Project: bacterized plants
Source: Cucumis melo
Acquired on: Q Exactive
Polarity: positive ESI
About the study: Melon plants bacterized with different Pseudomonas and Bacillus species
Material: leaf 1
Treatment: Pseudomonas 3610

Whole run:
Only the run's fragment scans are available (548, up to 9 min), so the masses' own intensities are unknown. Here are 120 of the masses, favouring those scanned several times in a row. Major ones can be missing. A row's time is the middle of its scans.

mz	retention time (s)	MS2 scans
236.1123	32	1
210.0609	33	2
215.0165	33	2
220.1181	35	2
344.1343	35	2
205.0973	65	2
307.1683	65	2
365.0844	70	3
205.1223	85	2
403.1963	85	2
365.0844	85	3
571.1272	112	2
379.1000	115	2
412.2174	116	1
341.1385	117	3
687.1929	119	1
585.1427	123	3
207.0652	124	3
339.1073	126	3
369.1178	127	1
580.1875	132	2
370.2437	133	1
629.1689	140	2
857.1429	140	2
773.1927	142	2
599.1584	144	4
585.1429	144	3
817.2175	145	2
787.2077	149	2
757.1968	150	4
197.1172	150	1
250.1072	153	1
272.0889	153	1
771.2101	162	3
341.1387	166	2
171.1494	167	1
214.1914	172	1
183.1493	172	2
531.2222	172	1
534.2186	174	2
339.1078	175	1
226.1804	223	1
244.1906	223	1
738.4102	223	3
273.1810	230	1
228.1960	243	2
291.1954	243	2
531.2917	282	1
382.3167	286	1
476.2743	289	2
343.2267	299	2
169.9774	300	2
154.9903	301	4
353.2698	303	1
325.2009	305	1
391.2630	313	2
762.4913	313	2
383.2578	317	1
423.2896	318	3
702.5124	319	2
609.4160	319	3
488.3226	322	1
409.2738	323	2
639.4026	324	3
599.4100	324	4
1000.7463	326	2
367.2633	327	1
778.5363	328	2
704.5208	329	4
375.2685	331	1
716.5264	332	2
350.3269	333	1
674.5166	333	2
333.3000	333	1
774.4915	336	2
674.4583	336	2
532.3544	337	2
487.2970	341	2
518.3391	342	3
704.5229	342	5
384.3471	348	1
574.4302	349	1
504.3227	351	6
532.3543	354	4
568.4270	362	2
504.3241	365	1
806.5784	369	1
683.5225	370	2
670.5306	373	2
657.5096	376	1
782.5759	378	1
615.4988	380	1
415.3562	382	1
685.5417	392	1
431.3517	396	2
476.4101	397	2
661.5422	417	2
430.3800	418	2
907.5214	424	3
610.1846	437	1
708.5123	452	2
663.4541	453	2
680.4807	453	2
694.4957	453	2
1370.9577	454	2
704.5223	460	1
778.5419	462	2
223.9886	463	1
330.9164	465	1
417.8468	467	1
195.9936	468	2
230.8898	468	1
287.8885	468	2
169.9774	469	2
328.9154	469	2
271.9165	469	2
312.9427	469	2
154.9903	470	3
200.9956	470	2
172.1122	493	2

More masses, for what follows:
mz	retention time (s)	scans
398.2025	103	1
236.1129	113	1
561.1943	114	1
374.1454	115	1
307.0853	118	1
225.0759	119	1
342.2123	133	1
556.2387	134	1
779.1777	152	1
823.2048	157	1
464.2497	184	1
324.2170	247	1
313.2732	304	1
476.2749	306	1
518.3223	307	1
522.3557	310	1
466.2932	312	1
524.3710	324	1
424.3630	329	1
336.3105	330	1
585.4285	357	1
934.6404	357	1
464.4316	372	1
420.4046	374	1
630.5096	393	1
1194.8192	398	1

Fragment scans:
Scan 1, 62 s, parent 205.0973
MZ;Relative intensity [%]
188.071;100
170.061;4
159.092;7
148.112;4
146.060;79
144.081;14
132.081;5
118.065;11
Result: [M+H]+ of Tryptophan (C11H12N2O2); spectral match. NC(Cc1c[nH]c2ccccc12)C(=O)O The spectrum does not separate it from O=C(O)CNCc1c[nH]c2ccccc12. Class: Organoheterocyclic compounds > Indoles and derivatives.
Peak assignments:
m/z 118.065 C8H8N+ (C3H5NO2 lost)
m/z 132.081 C9H10N+ (C2H3NO2 lost)
m/z 144.081 C10H10N+ (CH3NO2 lost)
m/z 146.060 C9H8NO+ (C2H5NO lost)
m/z 159.092 C10H11N2+ (CH2O2 lost)
m/z 170.061 C11H8NO+ (H2O + NH3 lost)
m/z 188.071 C11H10NO2+ (NH3 lost)

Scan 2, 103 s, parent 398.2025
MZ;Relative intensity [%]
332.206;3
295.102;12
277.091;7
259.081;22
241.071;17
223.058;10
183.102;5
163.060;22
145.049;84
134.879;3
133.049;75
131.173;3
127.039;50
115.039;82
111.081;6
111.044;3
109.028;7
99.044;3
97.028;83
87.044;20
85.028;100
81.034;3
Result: Tentatively C=C(C)CCOC1OC(COC2OCC(O)C(O)C2O)C(O)C(O)C1O or a related isomer (C16H28O10, [M+NH4]+). Confidence 0.52. Likely class: Fatty Acyls.
Peak assignments:
m/z 85.028 C4H5O2+
m/z 87.044 C4H7O2+
m/z 97.028 C5H5O2+
m/z 109.028 C6H5O2+
m/z 111.081 C7H11O+
m/z 115.039 C5H7O3+
m/z 127.039 C6H7O3+
m/z 133.049 C5H9O4+
m/z 145.049 C6H9O4+
m/z 163.060 C6H11O5+
m/z 183.102 C10H15O3+
m/z 295.102 C11H19O9+
Possible structures for C16H28O10 [M+NH4]+ (probability):
C=C(C)CCOC1OC(COC2OCC(O)C(O)C2O)C(O)C(O)C1O 0.08
C=C(C)CCOC1OC(COC2OC(CO)C(O)C2O)C(O)C(O)C1O 0.05
CCC=CCOC1OC(COC2OCC(O)C(O)C2O)C(O)C(O)C1O 0.05
none of these 0.82

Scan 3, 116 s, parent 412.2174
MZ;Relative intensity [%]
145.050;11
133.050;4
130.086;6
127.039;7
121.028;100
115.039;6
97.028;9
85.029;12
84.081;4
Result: Tentatively 3-Hexenylvicianoside, CCC=CCCOC1OC(COC2OCC(O)C(O)C2O)C(O)C(O)C1O or a related isomer (C17H30O10, [M+NH4]+). Confidence 0.61.
Peak assignments:
m/z 85.029 C4H5O2+
m/z 97.028 C5H5O2+
m/z 115.039 C5H7O3+
m/z 121.028 C7H5O2+
m/z 127.039 C6H7O3+
m/z 145.050 C6H9O4+

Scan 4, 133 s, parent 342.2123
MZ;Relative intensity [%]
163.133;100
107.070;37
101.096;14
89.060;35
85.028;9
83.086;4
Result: Likely CCCCOCCOCCOC1OC(CO)C(O)C(O)C1O or a close isomer (C14H28O8, [M+NH4]+). Confidence 0.74. Likely class: Organooxygen compounds.
Peak assignments:
m/z 83.086 C6H11+
m/z 85.028 C4H5O2+
m/z 89.060 C4H9O2+
m/z 101.096 C6H13O+
m/z 107.070 C4H11O3+
m/z 163.133 C8H19O3+

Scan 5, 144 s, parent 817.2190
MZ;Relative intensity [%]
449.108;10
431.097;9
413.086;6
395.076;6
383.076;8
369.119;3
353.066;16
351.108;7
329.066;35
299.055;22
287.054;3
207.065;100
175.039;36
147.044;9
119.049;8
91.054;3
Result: Tentatively 7-O-(6-sinapoylglucosyl)isoorientin, COc1cc(C=CC(=O)OCC2OC(Oc3cc4oc(-c5ccc(O)c(O)c5)cc(=O)c4c(O)c3C3OC(CO)C(O)C(O)C3O)C(O)C(O)C2O)cc(OC)c1O or a related isomer (C38H40O20, [M+H]+). Confidence 0.53. Likely class: Flavonoids.
Peak assignments:
m/z 119.049 C8H7O+
m/z 147.044 C9H7O2+
m/z 175.039 C10H7O3+
m/z 207.065 C11H11O4+
m/z 299.055 C16H11O6+
m/z 329.066 C17H13O7+
m/z 351.108 C17H19O8+
m/z 353.066 C19H13O7+
m/z 383.076 C20H15O8+
m/z 395.076 C21H15O8+
m/z 413.086 C21H17O9+
m/z 431.097 C21H19O10+
m/z 449.108 C21H21O11+
Possible structures for C38H40O20 [M+H]+ (probability):
7-O-(6-sinapoylglucosyl)isoorientin, COc1cc(C=CC(=O)OCC2OC(Oc3cc4oc(-c5ccc(O)c(O)c5)cc(=O)c4c(O)c3C3OC(CO)C(O)C(O)C3O)C(O)C(O)C2O)cc(OC)c1O 0.27
none of these 0.73

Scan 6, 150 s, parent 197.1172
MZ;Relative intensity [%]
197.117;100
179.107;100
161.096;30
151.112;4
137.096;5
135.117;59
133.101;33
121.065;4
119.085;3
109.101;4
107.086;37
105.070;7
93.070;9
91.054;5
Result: C11H16O3, seen as [M+H]+. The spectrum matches Loliolide, CC1(C)CC(O)CC2(C)OC(=O)C=C12 (MSI level 2). Compound class: Organoheterocyclic compounds / Benzofurans.
Peak assignments:
m/z 91.054 C7H7+
m/z 93.070 C7H9+
m/z 105.070 C8H9+ (C3H8O3 lost)
m/z 107.086 C8H11+ (C3H6O3 lost)
m/z 109.101 C8H13+ (C3H4O3 lost)
m/z 119.085 C9H11+ (C2H6O3 lost)
m/z 121.065 C8H9O+ (C3H8O2 lost)
m/z 133.101 C10H13+ (CH2O2 + H2O lost)
m/z 135.117 C10H15+ (CH2O3 lost)
m/z 137.096 C9H13O+ (C2H4O2 lost)
m/z 151.112 C10H15O+ (CH2O2 lost)
m/z 161.096 C11H13O+ (2 H2O lost)
m/z 179.107 C11H15O2+ (H2O lost)
m/z 197.117 C11H17O3+ precursor

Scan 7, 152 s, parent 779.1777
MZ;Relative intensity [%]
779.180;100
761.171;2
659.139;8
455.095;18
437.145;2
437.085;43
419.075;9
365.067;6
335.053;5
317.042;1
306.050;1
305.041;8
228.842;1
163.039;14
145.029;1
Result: Tentatively Isovitexin 7-O-(6'''-caffeoyl)-glucopyranoside, O=C(C=Cc1ccc(O)c(O)c1)OCC1OC(Oc2cc3oc(-c4ccc(O)cc4)cc(=O)c3c(O)c2C2OC(CO)C(O)C(O)C2O)C(O)C(O)C1O or a related isomer (C36H36O18, [M+Na]+). Confidence 0.53. Likely class: Flavonoids.
Peak assignments:
m/z 163.039 C9H7O3+
m/z 305.041 C16H10NaO5+
m/z 335.053 C17H12NaO6+
m/z 437.085 C21H18NaO9+
m/z 437.145 C21H25O10+
m/z 455.095 C21H20NaO10+
m/z 761.171 C36H34NaO17+ (H2O lost)
m/z 779.180 C36H36NaO18+ precursor
Possible structures for C36H36O18 [M+Na]+ (probability):
Isovitexin 7-O-(6'''-caffeoyl)-glucopyranoside, O=C(C=Cc1ccc(O)c(O)c1)OCC1OC(Oc2cc3oc(-c4ccc(O)cc4)cc(=O)c3c(O)c2C2OC(CO)C(O)C(O)C2O)C(O)C(O)C1O 0.13
O=C(C=Cc1ccc(O)c(O)c1)OCC1OC(OC2C(c3c(O)cc4oc(-c5ccc(O)cc5)cc(=O)c4c3O)OC(CO)C(O)C2O)C(O)C(O)C1O 0.06
none of these 0.81

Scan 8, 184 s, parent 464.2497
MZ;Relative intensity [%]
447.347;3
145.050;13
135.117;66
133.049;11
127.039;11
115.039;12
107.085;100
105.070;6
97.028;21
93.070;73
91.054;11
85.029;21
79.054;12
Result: C21H34O10, [M+NH4]+: CC1(C)C2CC=C(COC3OC(COC4OCC(O)(CO)C4O)C(O)C(O)C3O)C1C2 or an isomer (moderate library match). Alternative with the same formula: [(1S,5R)-6,6-Dimethylbicyclo[3.1.1]hept-2-en-2-yl]methyl 6-O-alpha-L-arabinopyranosyl-beta-D-glucopyranoside (CC1(C)C2CC=C(COC3OC(COC4OCC(O)C(O)C4O)C(O)C(O)C3O)C1C2). Compound class: Lipids and lipid-like molecules / Prenol lipids.
Peak assignments:
m/z 79.054 C6H7+
m/z 85.029 C4H5O2+
m/z 91.054 C7H7+
m/z 93.070 C7H9+
m/z 97.028 C5H5O2+
m/z 105.070 C8H9+
m/z 107.085 C8H11+
m/z 115.039 C5H7O3+
m/z 127.039 C6H7O3+
m/z 133.049 C5H9O4+
m/z 135.117 C10H15+
m/z 145.050 C6H9O4+

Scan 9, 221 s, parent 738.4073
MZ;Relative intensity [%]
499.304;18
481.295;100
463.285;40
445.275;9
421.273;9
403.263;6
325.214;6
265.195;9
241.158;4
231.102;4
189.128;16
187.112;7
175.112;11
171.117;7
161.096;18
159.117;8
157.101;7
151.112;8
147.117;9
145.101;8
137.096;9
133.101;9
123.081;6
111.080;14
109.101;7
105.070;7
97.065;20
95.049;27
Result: [M+NH4]+ of C38H56O13. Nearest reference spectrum Cucurbitacin B 2-O-beta-D-glucoside, CC(=O)OC(C)(C)C=CC(=O)C(C)(O)C1C(O)CC2(C)C3CC=C4C(CC(OC5OC(CO)C(O)C(O)C5O)C(=O)C4(C)C)C3(C)C(=O)CC12C; the fit is partial, so an isomer is as likely. Compound class: Lipids and lipid-like molecules > Steroids and steroid derivatives.
Peak assignments:
m/z 95.049 C6H7O+
m/z 97.065 C6H9O+
m/z 109.101 C8H13+
m/z 111.080 C7H11O+
m/z 123.081 C8H11O+
m/z 133.101 C10H13+
m/z 137.096 C9H13O+
m/z 145.101 C11H13+
m/z 147.117 C11H15+
m/z 151.112 C10H15O+
m/z 157.101 C12H13+
m/z 159.117 C12H15+
m/z 161.096 C11H13O+
m/z 171.117 C13H15+
m/z 175.112 C12H15O+
m/z 187.112 C13H15O+
m/z 189.128 C13H17O+
m/z 231.102 C14H15O3+
m/z 241.158 C17H21O+
m/z 265.195 C20H25+
m/z 403.263 C28H35O2+
m/z 421.273 C28H37O3+
m/z 481.295 C30H41O5+

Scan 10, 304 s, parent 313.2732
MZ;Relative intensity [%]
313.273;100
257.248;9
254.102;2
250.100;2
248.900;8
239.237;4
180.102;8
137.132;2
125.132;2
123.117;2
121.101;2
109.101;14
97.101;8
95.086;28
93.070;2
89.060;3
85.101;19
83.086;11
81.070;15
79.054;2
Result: Probably MG 16:0, C19H38O4, as [M+H-H2O]+. Confidence 0.82.
Peak assignments:
m/z 79.054 C6H7+
m/z 81.070 C6H9+
m/z 83.086 C6H11+
m/z 85.101 C6H13+
m/z 93.070 C7H9+
m/z 95.086 C7H11+
m/z 97.101 C7H13+
m/z 109.101 C8H13+
m/z 121.101 C9H13+
m/z 123.117 C9H15+
m/z 125.132 C9H17+
m/z 137.132 C10H17+
m/z 239.237 C16H31O+ (C3H6O2 lost)
m/z 257.248 C16H33O2+ (C3H4O lost)
m/z 313.273 C19H37O3+ precursor

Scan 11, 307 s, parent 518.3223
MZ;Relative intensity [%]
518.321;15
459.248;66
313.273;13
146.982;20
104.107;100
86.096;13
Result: Lipid LPC 16:0 (C24H50NO7P, [M+Na]+), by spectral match. The spectrum gives chain length, not branching or attachment site. (lysophosphatidylcholine).
Peak assignments:
m/z 86.096 C5H12N+
m/z 104.107 C5H14NO+
m/z 146.982 C2H5NaO4P+
m/z 313.273 C19H37O3+
m/z 459.248 C21H41NaO7P+ (C3H9N lost)
m/z 518.321 C24H50NNaO7P+ precursor

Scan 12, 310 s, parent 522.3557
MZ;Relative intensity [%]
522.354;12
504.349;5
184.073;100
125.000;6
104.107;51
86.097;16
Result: Lipid: LPC 18:1 (C26H52NO7P, [M+H]+).
Peak assignments:
m/z 86.097 C5H12N+
m/z 104.107 C5H14NO+
m/z 125.000 C2H6O4P+
m/z 184.073 C5H15NO4P+
m/z 522.354 C26H53NO7P+ precursor

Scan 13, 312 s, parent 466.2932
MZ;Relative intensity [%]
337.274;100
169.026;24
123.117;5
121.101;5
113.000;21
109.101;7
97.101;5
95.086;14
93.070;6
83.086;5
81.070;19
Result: Tentatively CCCCCC=CCC=CCCCCCCCC(=O)OCC(O)COP(=O)(O)OC or a related isomer (C22H41O7P, [M+NH4]+). Confidence 0.52. Likely class: Glycerophospholipids.
Peak assignments:
m/z 81.070 C6H9+
m/z 83.086 C6H11+
m/z 93.070 C7H9+
m/z 95.086 C7H11+
m/z 97.101 C7H13+
m/z 109.101 C8H13+
m/z 113.000 CH6O4P+
m/z 121.101 C9H13+
m/z 123.117 C9H15+
m/z 169.026 C4H10O5P+
m/z 337.274 C21H37O3+

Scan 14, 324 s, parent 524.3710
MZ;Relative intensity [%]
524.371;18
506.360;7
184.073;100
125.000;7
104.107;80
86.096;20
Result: Lipid: LPC 18:0 (C26H54NO7P, [M+H]+).
Peak assignments:
m/z 86.096 C5H12N+
m/z 104.107 C5H14NO+
m/z 125.000 C2H6O4P+
m/z 184.073 C5H15NO4P+
m/z 506.360 C26H53NO6P+ (H2O lost)
m/z 524.371 C26H55NO7P+ precursor

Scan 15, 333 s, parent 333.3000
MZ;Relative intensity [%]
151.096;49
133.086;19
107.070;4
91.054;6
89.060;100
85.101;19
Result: Tentatively 2-[2-(2-tridecoxyethoxy)ethoxy]ethanol, CCCCCCCCCCCCCOCCOCCOCCO or a related isomer (C19H40O4, [M+H]+). Confidence 0.62. Likely class: Organooxygen compounds.
Peak assignments:
m/z 85.101 C6H13+
m/z 91.054 C7H7+
m/z 107.070 C4H11O3+
m/z 151.096 C6H15O4+

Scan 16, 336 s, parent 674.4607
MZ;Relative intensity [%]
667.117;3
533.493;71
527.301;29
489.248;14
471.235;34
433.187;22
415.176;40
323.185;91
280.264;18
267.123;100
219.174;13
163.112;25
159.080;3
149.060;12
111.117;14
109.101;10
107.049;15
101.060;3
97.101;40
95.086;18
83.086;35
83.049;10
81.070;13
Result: [M+NH4]+ of C39H60O8; best candidate, uncertain: CC(C)(C)c1cc(CCC(=O)OCC(CO)(CO)COC(=O)CCc2cc(C(C)(C)C)c(O)c(C(C)(C)C)c2)cc(C(C)(C)C)c1O. Confidence 0.66. Likely class: Benzene and substituted derivatives. A better scan would help confirm this.
Peak assignments:
m/z 81.070 C6H9+
m/z 83.049 C5H7O+
m/z 83.086 C6H11+
m/z 95.086 C7H11+
m/z 97.101 C7H13+
m/z 107.049 C7H7O+
m/z 109.101 C8H13+
m/z 111.117 C8H15+
m/z 149.060 C9H9O2+
m/z 163.112 C11H15O+
m/z 219.174 C15H23O+
m/z 267.123 C14H19O5+
m/z 280.264 C18H34NO+
m/z 323.185 C18H27O5+
m/z 489.248 C27H37O8+
Possible structures for C39H60O8 [M+NH4]+ (probability):
CC(C)(C)c1cc(CCC(=O)OCC(CO)(CO)COC(=O)CCc2cc(C(C)(C)C)c(O)c(C(C)(C)C)c2)cc(C(C)(C)C)c1O 0.66
none of these 0.34

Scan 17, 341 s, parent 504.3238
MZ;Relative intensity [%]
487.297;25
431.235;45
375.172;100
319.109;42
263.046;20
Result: [M+NH4]+ of C29H43O4P; best candidate, uncertain: CC(C)(C)c1cc2c(c(C(C)(C)C)c1)OP(=O)(O)Oc1c(cc(C(C)(C)C)cc1C(C)(C)C)C2. Confidence 0.63.
Peak assignments:
m/z 263.046 C13H12O4P+
m/z 319.109 C17H20O4P+
m/z 375.172 C21H28O4P+
m/z 431.235 C25H36O4P+ (C4H11N lost)
m/z 487.297 C29H44O4P+ (NH3 lost)
Possible structures for C29H43O4P [M+NH4]+ (probability):
CC(C)(C)c1cc2c(c(C(C)(C)C)c1)OP(=O)(O)Oc1c(cc(C(C)(C)C)cc1C(C)(C)C)C2 0.63
none of these 0.37

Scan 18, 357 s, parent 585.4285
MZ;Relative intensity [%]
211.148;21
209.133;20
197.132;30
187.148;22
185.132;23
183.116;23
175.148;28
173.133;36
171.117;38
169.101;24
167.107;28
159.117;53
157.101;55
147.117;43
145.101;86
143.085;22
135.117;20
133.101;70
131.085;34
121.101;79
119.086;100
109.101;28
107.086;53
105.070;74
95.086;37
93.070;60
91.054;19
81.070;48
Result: Tentative: Antheraxanthin (C40H56O3, [M+H]+), CC(C=CC=C(C)C=CC1=C(C)CC(O)CC1(C)C)=CC=CC=C(C)C=CC=C(C)C=CC12OC1(C)CC(O)CC2(C)C, or a close isomer. Class: Prenol lipids.
Peak assignments:
m/z 93.070 C7H9+
m/z 95.086 C7H11+
m/z 105.070 C8H9+
m/z 107.086 C8H11+
m/z 109.101 C8H13+
m/z 119.086 C9H11+
m/z 121.101 C9H13+
m/z 131.085 C10H11+
m/z 133.101 C10H13+
m/z 135.117 C10H15+
m/z 143.085 C11H11+
m/z 145.101 C11H13+
m/z 147.117 C11H15+
m/z 157.101 C12H13+
m/z 159.117 C12H15+
m/z 169.101 C13H13+
m/z 171.117 C13H15+
m/z 173.133 C13H17+
m/z 175.148 C13H19+
m/z 183.116 C14H15+
m/z 185.132 C14H17+
m/z 187.148 C14H19+
m/z 197.132 C15H17+
m/z 209.133 C16H17+
m/z 211.148 C16H19+

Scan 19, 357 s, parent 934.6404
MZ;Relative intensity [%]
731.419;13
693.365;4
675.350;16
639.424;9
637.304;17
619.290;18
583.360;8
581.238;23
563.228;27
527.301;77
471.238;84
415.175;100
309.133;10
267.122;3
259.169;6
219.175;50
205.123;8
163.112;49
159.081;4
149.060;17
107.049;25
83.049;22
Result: [M+NH4]+ of C56H84O10, probably CC(C)(C)c1cc(CCC(=O)OCC(CO)(COC(=O)CCc2cc(C(C)(C)C)c(O)c(C(C)(C)C)c2)COC(=O)CCc2cc(C(C)(C)C)c(O)c(C(C)(C)C)c2)cc(C(C)(C)C)c1O. Confidence 0.74.
Peak assignments:
m/z 83.049 C5H7O+
m/z 107.049 C7H7O+ hydroxybenzyl
m/z 149.060 C9H9O2+
m/z 159.081 C11H11O+
m/z 163.112 C11H15O+
m/z 205.123 C13H17O2+
m/z 219.175 C15H23O+
m/z 259.169 C17H23O2+
m/z 309.133 C16H21O6+
m/z 415.175 C23H27O7+
m/z 471.238 C27H35O7+
m/z 527.301 C31H43O7+
m/z 581.238 C32H37O10+
m/z 639.424 C39H59O7+
m/z 693.365 C40H53O10+
Possible structures for C56H84O10 [M+NH4]+ (probability):
CC(C)(C)c1cc(CCC(=O)OCC(CO)(COC(=O)CCc2cc(C(C)(C)C)c(O)c(C(C)(C)C)c2)COC(=O)CCc2cc(C(C)(C)C)c(O)c(C(C)(C)C)c2)cc(C(C)(C)C)c1O 0.74
none of these 0.26

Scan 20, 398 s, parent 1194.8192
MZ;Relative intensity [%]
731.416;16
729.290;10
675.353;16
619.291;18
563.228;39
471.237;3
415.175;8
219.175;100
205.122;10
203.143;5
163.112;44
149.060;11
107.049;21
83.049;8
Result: [M+NH4]+ of C73H108O12, probably Antioxidant 1010, CC(C)(C)c1cc(CCC(=O)OCC(COC(=O)CCc2cc(C(C)(C)C)c(O)c(C(C)(C)C)c2)(COC(=O)CCc2cc(C(C)(C)C)c(O)c(C(C)(C)C)c2)COC(=O)CCc2cc(C(C)(C)C)c(O)c(C(C)(C)C)c2)cc(C(C)(C)C)c1O. Confidence 0.85.
Peak assignments:
m/z 83.049 C5H7O+
m/z 107.049 C7H7O+ hydroxybenzyl
m/z 149.060 C9H9O2+
m/z 163.112 C11H15O+
m/z 203.143 C14H19O+
m/z 205.122 C13H17O2+
m/z 219.175 C15H23O+
m/z 415.175 C23H27O7+
m/z 675.353 C40H51O9+
m/z 729.290 C41H45O12+
m/z 731.416 C44H59O9+
Possible structures for C73H108O12 [M+NH4]+ (probability):
Antioxidant 1010, CC(C)(C)c1cc(CCC(=O)OCC(COC(=O)CCc2cc(C(C)(C)C)c(O)c(C(C)(C)C)c2)(COC(=O)CCc2cc(C(C)(C)C)c(O)c(C(C)(C)C)c2)COC(=O)CCc2cc(C(C)(C)C)c(O)c(C(C)(C)C)c2)cc(C(C)(C)C)c1O 0.85
none of these 0.15

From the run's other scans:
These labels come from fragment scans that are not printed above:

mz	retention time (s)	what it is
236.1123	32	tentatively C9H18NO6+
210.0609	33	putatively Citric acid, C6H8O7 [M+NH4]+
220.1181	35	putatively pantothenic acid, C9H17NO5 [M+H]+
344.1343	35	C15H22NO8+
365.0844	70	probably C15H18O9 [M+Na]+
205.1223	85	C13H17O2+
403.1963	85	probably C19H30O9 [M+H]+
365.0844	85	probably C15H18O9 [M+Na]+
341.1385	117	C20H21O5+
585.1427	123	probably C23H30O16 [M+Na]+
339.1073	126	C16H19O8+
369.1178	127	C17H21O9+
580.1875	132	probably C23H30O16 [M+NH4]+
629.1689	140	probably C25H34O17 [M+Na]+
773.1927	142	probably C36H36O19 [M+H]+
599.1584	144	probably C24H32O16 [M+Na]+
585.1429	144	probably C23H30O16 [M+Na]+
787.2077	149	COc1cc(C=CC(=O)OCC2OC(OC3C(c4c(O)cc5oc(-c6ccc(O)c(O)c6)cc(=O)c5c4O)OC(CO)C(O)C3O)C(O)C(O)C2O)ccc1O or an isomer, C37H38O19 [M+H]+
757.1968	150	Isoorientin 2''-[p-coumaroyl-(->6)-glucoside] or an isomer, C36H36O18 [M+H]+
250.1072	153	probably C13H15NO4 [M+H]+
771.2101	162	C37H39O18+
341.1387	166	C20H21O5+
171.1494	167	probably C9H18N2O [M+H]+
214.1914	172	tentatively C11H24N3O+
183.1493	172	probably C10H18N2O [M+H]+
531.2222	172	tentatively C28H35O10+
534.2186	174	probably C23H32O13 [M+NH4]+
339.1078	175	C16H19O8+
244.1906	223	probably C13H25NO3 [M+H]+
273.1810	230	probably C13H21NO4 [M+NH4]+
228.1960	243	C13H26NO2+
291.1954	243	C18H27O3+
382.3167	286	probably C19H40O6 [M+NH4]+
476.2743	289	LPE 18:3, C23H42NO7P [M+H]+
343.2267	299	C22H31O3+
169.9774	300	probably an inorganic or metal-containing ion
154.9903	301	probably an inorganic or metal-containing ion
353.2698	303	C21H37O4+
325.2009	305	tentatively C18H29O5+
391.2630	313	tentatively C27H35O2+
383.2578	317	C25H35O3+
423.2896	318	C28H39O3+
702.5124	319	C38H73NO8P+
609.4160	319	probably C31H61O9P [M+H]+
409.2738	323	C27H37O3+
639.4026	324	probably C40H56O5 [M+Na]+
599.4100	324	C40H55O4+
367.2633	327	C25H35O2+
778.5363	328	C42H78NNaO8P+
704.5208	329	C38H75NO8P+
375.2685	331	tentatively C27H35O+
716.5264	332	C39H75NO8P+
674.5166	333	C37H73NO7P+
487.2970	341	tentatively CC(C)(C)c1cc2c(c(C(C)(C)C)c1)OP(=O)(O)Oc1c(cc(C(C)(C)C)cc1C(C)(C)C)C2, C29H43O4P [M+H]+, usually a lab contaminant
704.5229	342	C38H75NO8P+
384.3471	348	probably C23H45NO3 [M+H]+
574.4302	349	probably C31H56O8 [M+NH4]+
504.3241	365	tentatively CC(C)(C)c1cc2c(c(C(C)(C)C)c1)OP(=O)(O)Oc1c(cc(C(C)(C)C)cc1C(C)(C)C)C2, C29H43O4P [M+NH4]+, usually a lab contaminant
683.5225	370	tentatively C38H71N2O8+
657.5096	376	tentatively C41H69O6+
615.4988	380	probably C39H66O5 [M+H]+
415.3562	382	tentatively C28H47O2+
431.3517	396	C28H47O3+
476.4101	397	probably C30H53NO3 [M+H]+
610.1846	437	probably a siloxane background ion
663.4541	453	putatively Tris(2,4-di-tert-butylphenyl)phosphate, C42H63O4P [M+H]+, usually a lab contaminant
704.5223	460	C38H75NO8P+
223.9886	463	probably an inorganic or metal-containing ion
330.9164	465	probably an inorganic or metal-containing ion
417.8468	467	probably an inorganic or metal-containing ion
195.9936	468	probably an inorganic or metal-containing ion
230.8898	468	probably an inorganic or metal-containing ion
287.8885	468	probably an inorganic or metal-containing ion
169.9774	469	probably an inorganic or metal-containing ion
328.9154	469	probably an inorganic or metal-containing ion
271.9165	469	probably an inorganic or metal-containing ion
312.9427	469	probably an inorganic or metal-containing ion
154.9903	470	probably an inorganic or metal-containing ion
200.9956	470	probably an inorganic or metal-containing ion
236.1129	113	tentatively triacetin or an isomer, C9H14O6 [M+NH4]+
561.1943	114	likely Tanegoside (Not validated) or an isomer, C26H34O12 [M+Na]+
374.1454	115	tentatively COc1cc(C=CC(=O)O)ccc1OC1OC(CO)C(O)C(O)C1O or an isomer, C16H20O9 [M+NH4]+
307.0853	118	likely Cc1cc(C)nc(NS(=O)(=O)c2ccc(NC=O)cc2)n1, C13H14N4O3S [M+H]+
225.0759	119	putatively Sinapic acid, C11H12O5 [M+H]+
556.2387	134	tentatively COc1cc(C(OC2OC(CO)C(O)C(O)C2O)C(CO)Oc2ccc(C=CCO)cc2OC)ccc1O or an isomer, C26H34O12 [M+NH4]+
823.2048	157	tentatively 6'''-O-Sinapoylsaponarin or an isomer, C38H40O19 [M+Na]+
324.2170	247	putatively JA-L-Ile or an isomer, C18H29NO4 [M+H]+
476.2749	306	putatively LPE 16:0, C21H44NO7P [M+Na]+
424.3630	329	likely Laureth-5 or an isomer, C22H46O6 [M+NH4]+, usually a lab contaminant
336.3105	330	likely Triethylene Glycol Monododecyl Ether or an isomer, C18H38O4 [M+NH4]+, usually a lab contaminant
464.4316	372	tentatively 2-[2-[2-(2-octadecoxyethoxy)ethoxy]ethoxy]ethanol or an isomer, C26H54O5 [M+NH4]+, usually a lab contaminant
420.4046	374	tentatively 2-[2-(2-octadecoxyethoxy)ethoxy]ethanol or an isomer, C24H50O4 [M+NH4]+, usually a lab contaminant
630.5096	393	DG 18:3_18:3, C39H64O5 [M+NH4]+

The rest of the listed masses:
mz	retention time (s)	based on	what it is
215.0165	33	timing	probably [M+Na]+ of the molecule that gives 210.0609 (putatively Citric acid)
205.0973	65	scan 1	putatively Tryptophan or an isomer, C11H12N2O2 [M+H]+
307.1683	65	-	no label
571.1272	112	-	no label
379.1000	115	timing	probably [M+Na]+ of the molecule that gives 374.1454 (tentatively COc1cc(C=CC(=O)O)ccc1OC1OC(CO)C(O)C(O)C1O or an isomer)
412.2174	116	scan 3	tentatively 3-Hexenylvicianoside or an isomer, C17H30O10 [M+NH4]+
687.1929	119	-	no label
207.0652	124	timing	probably [M+H-H2O]+ of the molecule that gives 225.0759 (putatively Sinapic acid)
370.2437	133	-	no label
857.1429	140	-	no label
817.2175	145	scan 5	tentatively 7-O-(6-sinapoylglucosyl)isoorientin or an isomer, C38H40O20 [M+H]+
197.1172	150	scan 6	putatively Loliolide, C11H16O3 [M+H]+
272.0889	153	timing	probably [M+Na]+ of the molecule that gives 250.1072 (C13H15NO4)
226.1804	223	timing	probably [M+H-H2O]+ of the molecule that gives 244.1906 (C13H25NO3)
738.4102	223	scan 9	tentatively Cucurbitacin B 2-O-beta-D-glucoside or an isomer, C38H56O13 [M+NH4]+
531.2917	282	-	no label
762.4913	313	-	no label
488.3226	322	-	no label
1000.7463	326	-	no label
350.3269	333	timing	probably [M+NH4]+ of the molecule that gives 333.3000 (tentatively 2-[2-(2-tridecoxyethoxy)ethoxy]ethanol or an isomer), usually a lab contaminant
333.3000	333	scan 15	tentatively 2-[2-(2-tridecoxyethoxy)ethoxy]ethanol or an isomer, C19H40O4 [M+H]+, usually a lab contaminant
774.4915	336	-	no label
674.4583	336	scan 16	tentatively CC(C)(C)c1cc(CCC(=O)OCC(CO)(CO)COC(=O)CCc2cc(C(C)(C)C)c(O)c(C(C)(C)C)c2)cc(C(C)(C)C)c1O, C39H60O8 [M+NH4]+, usually a lab contaminant
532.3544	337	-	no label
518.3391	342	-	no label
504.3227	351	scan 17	tentatively CC(C)(C)c1cc2c(c(C(C)(C)C)c1)OP(=O)(O)Oc1c(cc(C(C)(C)C)cc1C(C)(C)C)C2, C29H43O4P [M+NH4]+, usually a lab contaminant
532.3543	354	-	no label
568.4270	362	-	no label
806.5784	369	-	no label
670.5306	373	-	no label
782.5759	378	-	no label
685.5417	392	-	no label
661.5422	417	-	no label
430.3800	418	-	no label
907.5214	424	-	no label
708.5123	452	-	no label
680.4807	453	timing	probably [M+NH4]+ of the molecule that gives 663.4541 (putatively Tris(2,4-di-tert-butylphenyl)phosphate), usually a lab contaminant
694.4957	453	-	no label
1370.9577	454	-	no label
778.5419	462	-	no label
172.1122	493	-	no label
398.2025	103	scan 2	tentatively C=C(C)CCOC1OC(COC2OCC(O)C(O)C2O)C(O)C(O)C1O or an isomer, C16H28O10 [M+NH4]+
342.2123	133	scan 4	likely CCCCOCCOCCOC1OC(CO)C(O)C(O)C1O or an isomer, C14H28O8 [M+NH4]+, usually a lab contaminant
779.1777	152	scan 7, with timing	tentatively Isovitexin 7-O-(6'''-caffeoyl)-glucopyranoside or an isomer, C36H36O18 [M+Na]+, though it may just be [M+Na]+ of the molecule that gives 757.1968 (C36H36O18)
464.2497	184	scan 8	tentatively CC1(C)C2CC=C(COC3OC(COC4OCC(O)(CO)C4O)C(O)C(O)C3O)C1C2 or an isomer, C21H34O10 [M+NH4]+
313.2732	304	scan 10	likely MG 16:0, C19H38O4 [M+H-H2O]+
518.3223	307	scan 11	putatively LPC 16:0, C24H50NO7P [M+Na]+
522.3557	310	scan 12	LPC 18:1, C26H52NO7P [M+H]+
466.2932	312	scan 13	tentatively CCCCCC=CCC=CCCCCCCCC(=O)OCC(O)COP(=O)(O)OC or an isomer, C22H41O7P [M+NH4]+
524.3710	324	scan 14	LPC 18:0, C26H54NO7P [M+H]+
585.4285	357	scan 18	tentatively Antheraxanthin or an isomer, C40H56O3 [M+H]+
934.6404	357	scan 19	likely CC(C)(C)c1cc(CCC(=O)OCC(CO)(COC(=O)CCc2cc(C(C)(C)C)c(O)c(C(C)(C)C)c2)COC(=O)CCc2cc(C(C)(C)C)c(O)c(C(C)(C)C)c2)cc(C(C)(C)C)c1O, C56H84O10 [M+NH4]+, usually a lab contaminant
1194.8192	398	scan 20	likely Antioxidant 1010, C73H108O12 [M+NH4]+, usually a lab contaminant

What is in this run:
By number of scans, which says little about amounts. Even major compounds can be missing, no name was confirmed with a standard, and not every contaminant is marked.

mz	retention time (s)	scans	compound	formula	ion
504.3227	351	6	tentatively CC(C)(C)c1cc2c(c(C(C)(C)C)c1)OP(=O)(O)Oc1c(cc(C(C)(C)C)cc1C(C)(C)C)C2, usually a lab contaminant	C29H43O4P	[M+NH4]+
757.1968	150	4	Isoorientin 2''-[p-coumaroyl-(->6)-glucoside] or an isomer	C36H36O18	[M+H]+
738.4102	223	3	tentatively Cucurbitacin B 2-O-beta-D-glucoside or an isomer	C38H56O13	[M+NH4]+
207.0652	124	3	putatively Sinapic acid	C11H12O5	probably [M+H-H2O]+
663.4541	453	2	putatively Tris(2,4-di-tert-butylphenyl)phosphate, usually a lab contaminant	C42H63O4P	[M+H]+
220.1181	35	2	putatively pantothenic acid	C9H17NO5	[M+H]+
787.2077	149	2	COc1cc(C=CC(=O)OCC2OC(OC3C(c4c(O)cc5oc(-c6ccc(O)c(O)c6)cc(=O)c5c4O)OC(CO)C(O)C3O)C(O)C(O)C2O)ccc1O or an isomer	C37H38O19	[M+H]+
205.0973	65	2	putatively Tryptophan or an isomer	C11H12N2O2	[M+H]+
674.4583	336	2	tentatively CC(C)(C)c1cc(CCC(=O)OCC(CO)(CO)COC(=O)CCc2cc(C(C)(C)C)c(O)c(C(C)(C)C)c2)cc(C(C)(C)C)c1O, usually a lab contaminant	C39H60O8	[M+NH4]+
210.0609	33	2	putatively Citric acid	C6H8O7	[M+NH4]+
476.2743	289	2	LPE 18:3	C23H42NO7P	[M+H]+
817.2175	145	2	tentatively 7-O-(6-sinapoylglucosyl)isoorientin or an isomer	C38H40O20	[M+H]+
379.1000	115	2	tentatively COc1cc(C=CC(=O)O)ccc1OC1OC(CO)C(O)C(O)C1O or an isomer	C16H20O9	probably [M+Na]+
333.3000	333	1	tentatively 2-[2-(2-tridecoxyethoxy)ethoxy]ethanol or an isomer, usually a lab contaminant	C19H40O4	[M+H]+
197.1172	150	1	putatively Loliolide	C11H16O3	[M+H]+
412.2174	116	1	tentatively 3-Hexenylvicianoside or an isomer	C17H30O10	[M+NH4]+
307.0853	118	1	likely Cc1cc(C)nc(NS(=O)(=O)c2ccc(NC=O)cc2)n1	C13H14N4O3S	[M+H]+
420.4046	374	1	tentatively 2-[2-(2-octadecoxyethoxy)ethoxy]ethanol or an isomer, usually a lab contaminant	C24H50O4	[M+NH4]+
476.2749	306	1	putatively LPE 16:0	C21H44NO7P	[M+Na]+
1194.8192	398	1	likely Antioxidant 1010, usually a lab contaminant	C73H108O12	[M+NH4]+
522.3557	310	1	LPC 18:1	C26H52NO7P	[M+H]+
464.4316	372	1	tentatively 2-[2-[2-(2-octadecoxyethoxy)ethoxy]ethoxy]ethanol or an isomer, usually a lab contaminant	C26H54O5	[M+NH4]+
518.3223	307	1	putatively LPC 16:0	C24H50NO7P	[M+Na]+
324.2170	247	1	putatively JA-L-Ile or an isomer	C18H29NO4	[M+H]+
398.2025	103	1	tentatively C=C(C)CCOC1OC(COC2OCC(O)C(O)C2O)C(O)C(O)C1O or an isomer	C16H28O10	[M+NH4]+
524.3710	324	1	LPC 18:0	C26H54NO7P	[M+H]+
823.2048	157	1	tentatively 6'''-O-Sinapoylsaponarin or an isomer	C38H40O19	[M+Na]+
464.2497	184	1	tentatively CC1(C)C2CC=C(COC3OC(COC4OCC(O)(CO)C4O)C(O)C(O)C3O)C1C2 or an isomer	C21H34O10	[M+NH4]+
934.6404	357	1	likely CC(C)(C)c1cc(CCC(=O)OCC(CO)(COC(=O)CCc2cc(C(C)(C)C)c(O)c(C(C)(C)C)c2)COC(=O)CCc2cc(C(C)(C)C)c(O)c(C(C)(C)C)c2)cc(C(C)(C)C)c1O, usually a lab contaminant	C56H84O10	[M+NH4]+
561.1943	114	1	likely Tanegoside (Not validated) or an isomer	C26H34O12	[M+Na]+
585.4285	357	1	tentatively Antheraxanthin or an isomer	C40H56O3	[M+H]+
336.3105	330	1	likely Triethylene Glycol Monododecyl Ether or an isomer, usually a lab contaminant	C18H38O4	[M+NH4]+
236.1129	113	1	tentatively triacetin or an isomer	C9H14O6	[M+NH4]+
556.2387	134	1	tentatively COc1cc(C(OC2OC(CO)C(O)C(O)C2O)C(CO)Oc2ccc(C=CCO)cc2OC)ccc1O or an isomer	C26H34O12	[M+NH4]+
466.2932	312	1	tentatively CCCCCC=CCC=CCCCCCCCC(=O)OCC(O)COP(=O)(O)OC or an isomer	C22H41O7P	[M+NH4]+
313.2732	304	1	likely MG 16:0	C19H38O4	[M+H-H2O]+
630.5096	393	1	DG 18:3_18:3	C39H64O5	[M+NH4]+
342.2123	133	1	likely CCCCOCCOCCOC1OC(CO)C(O)C(O)C1O or an isomer, usually a lab contaminant	C14H28O8	[M+NH4]+
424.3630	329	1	likely Laureth-5 or an isomer, usually a lab contaminant	C22H46O6	[M+NH4]+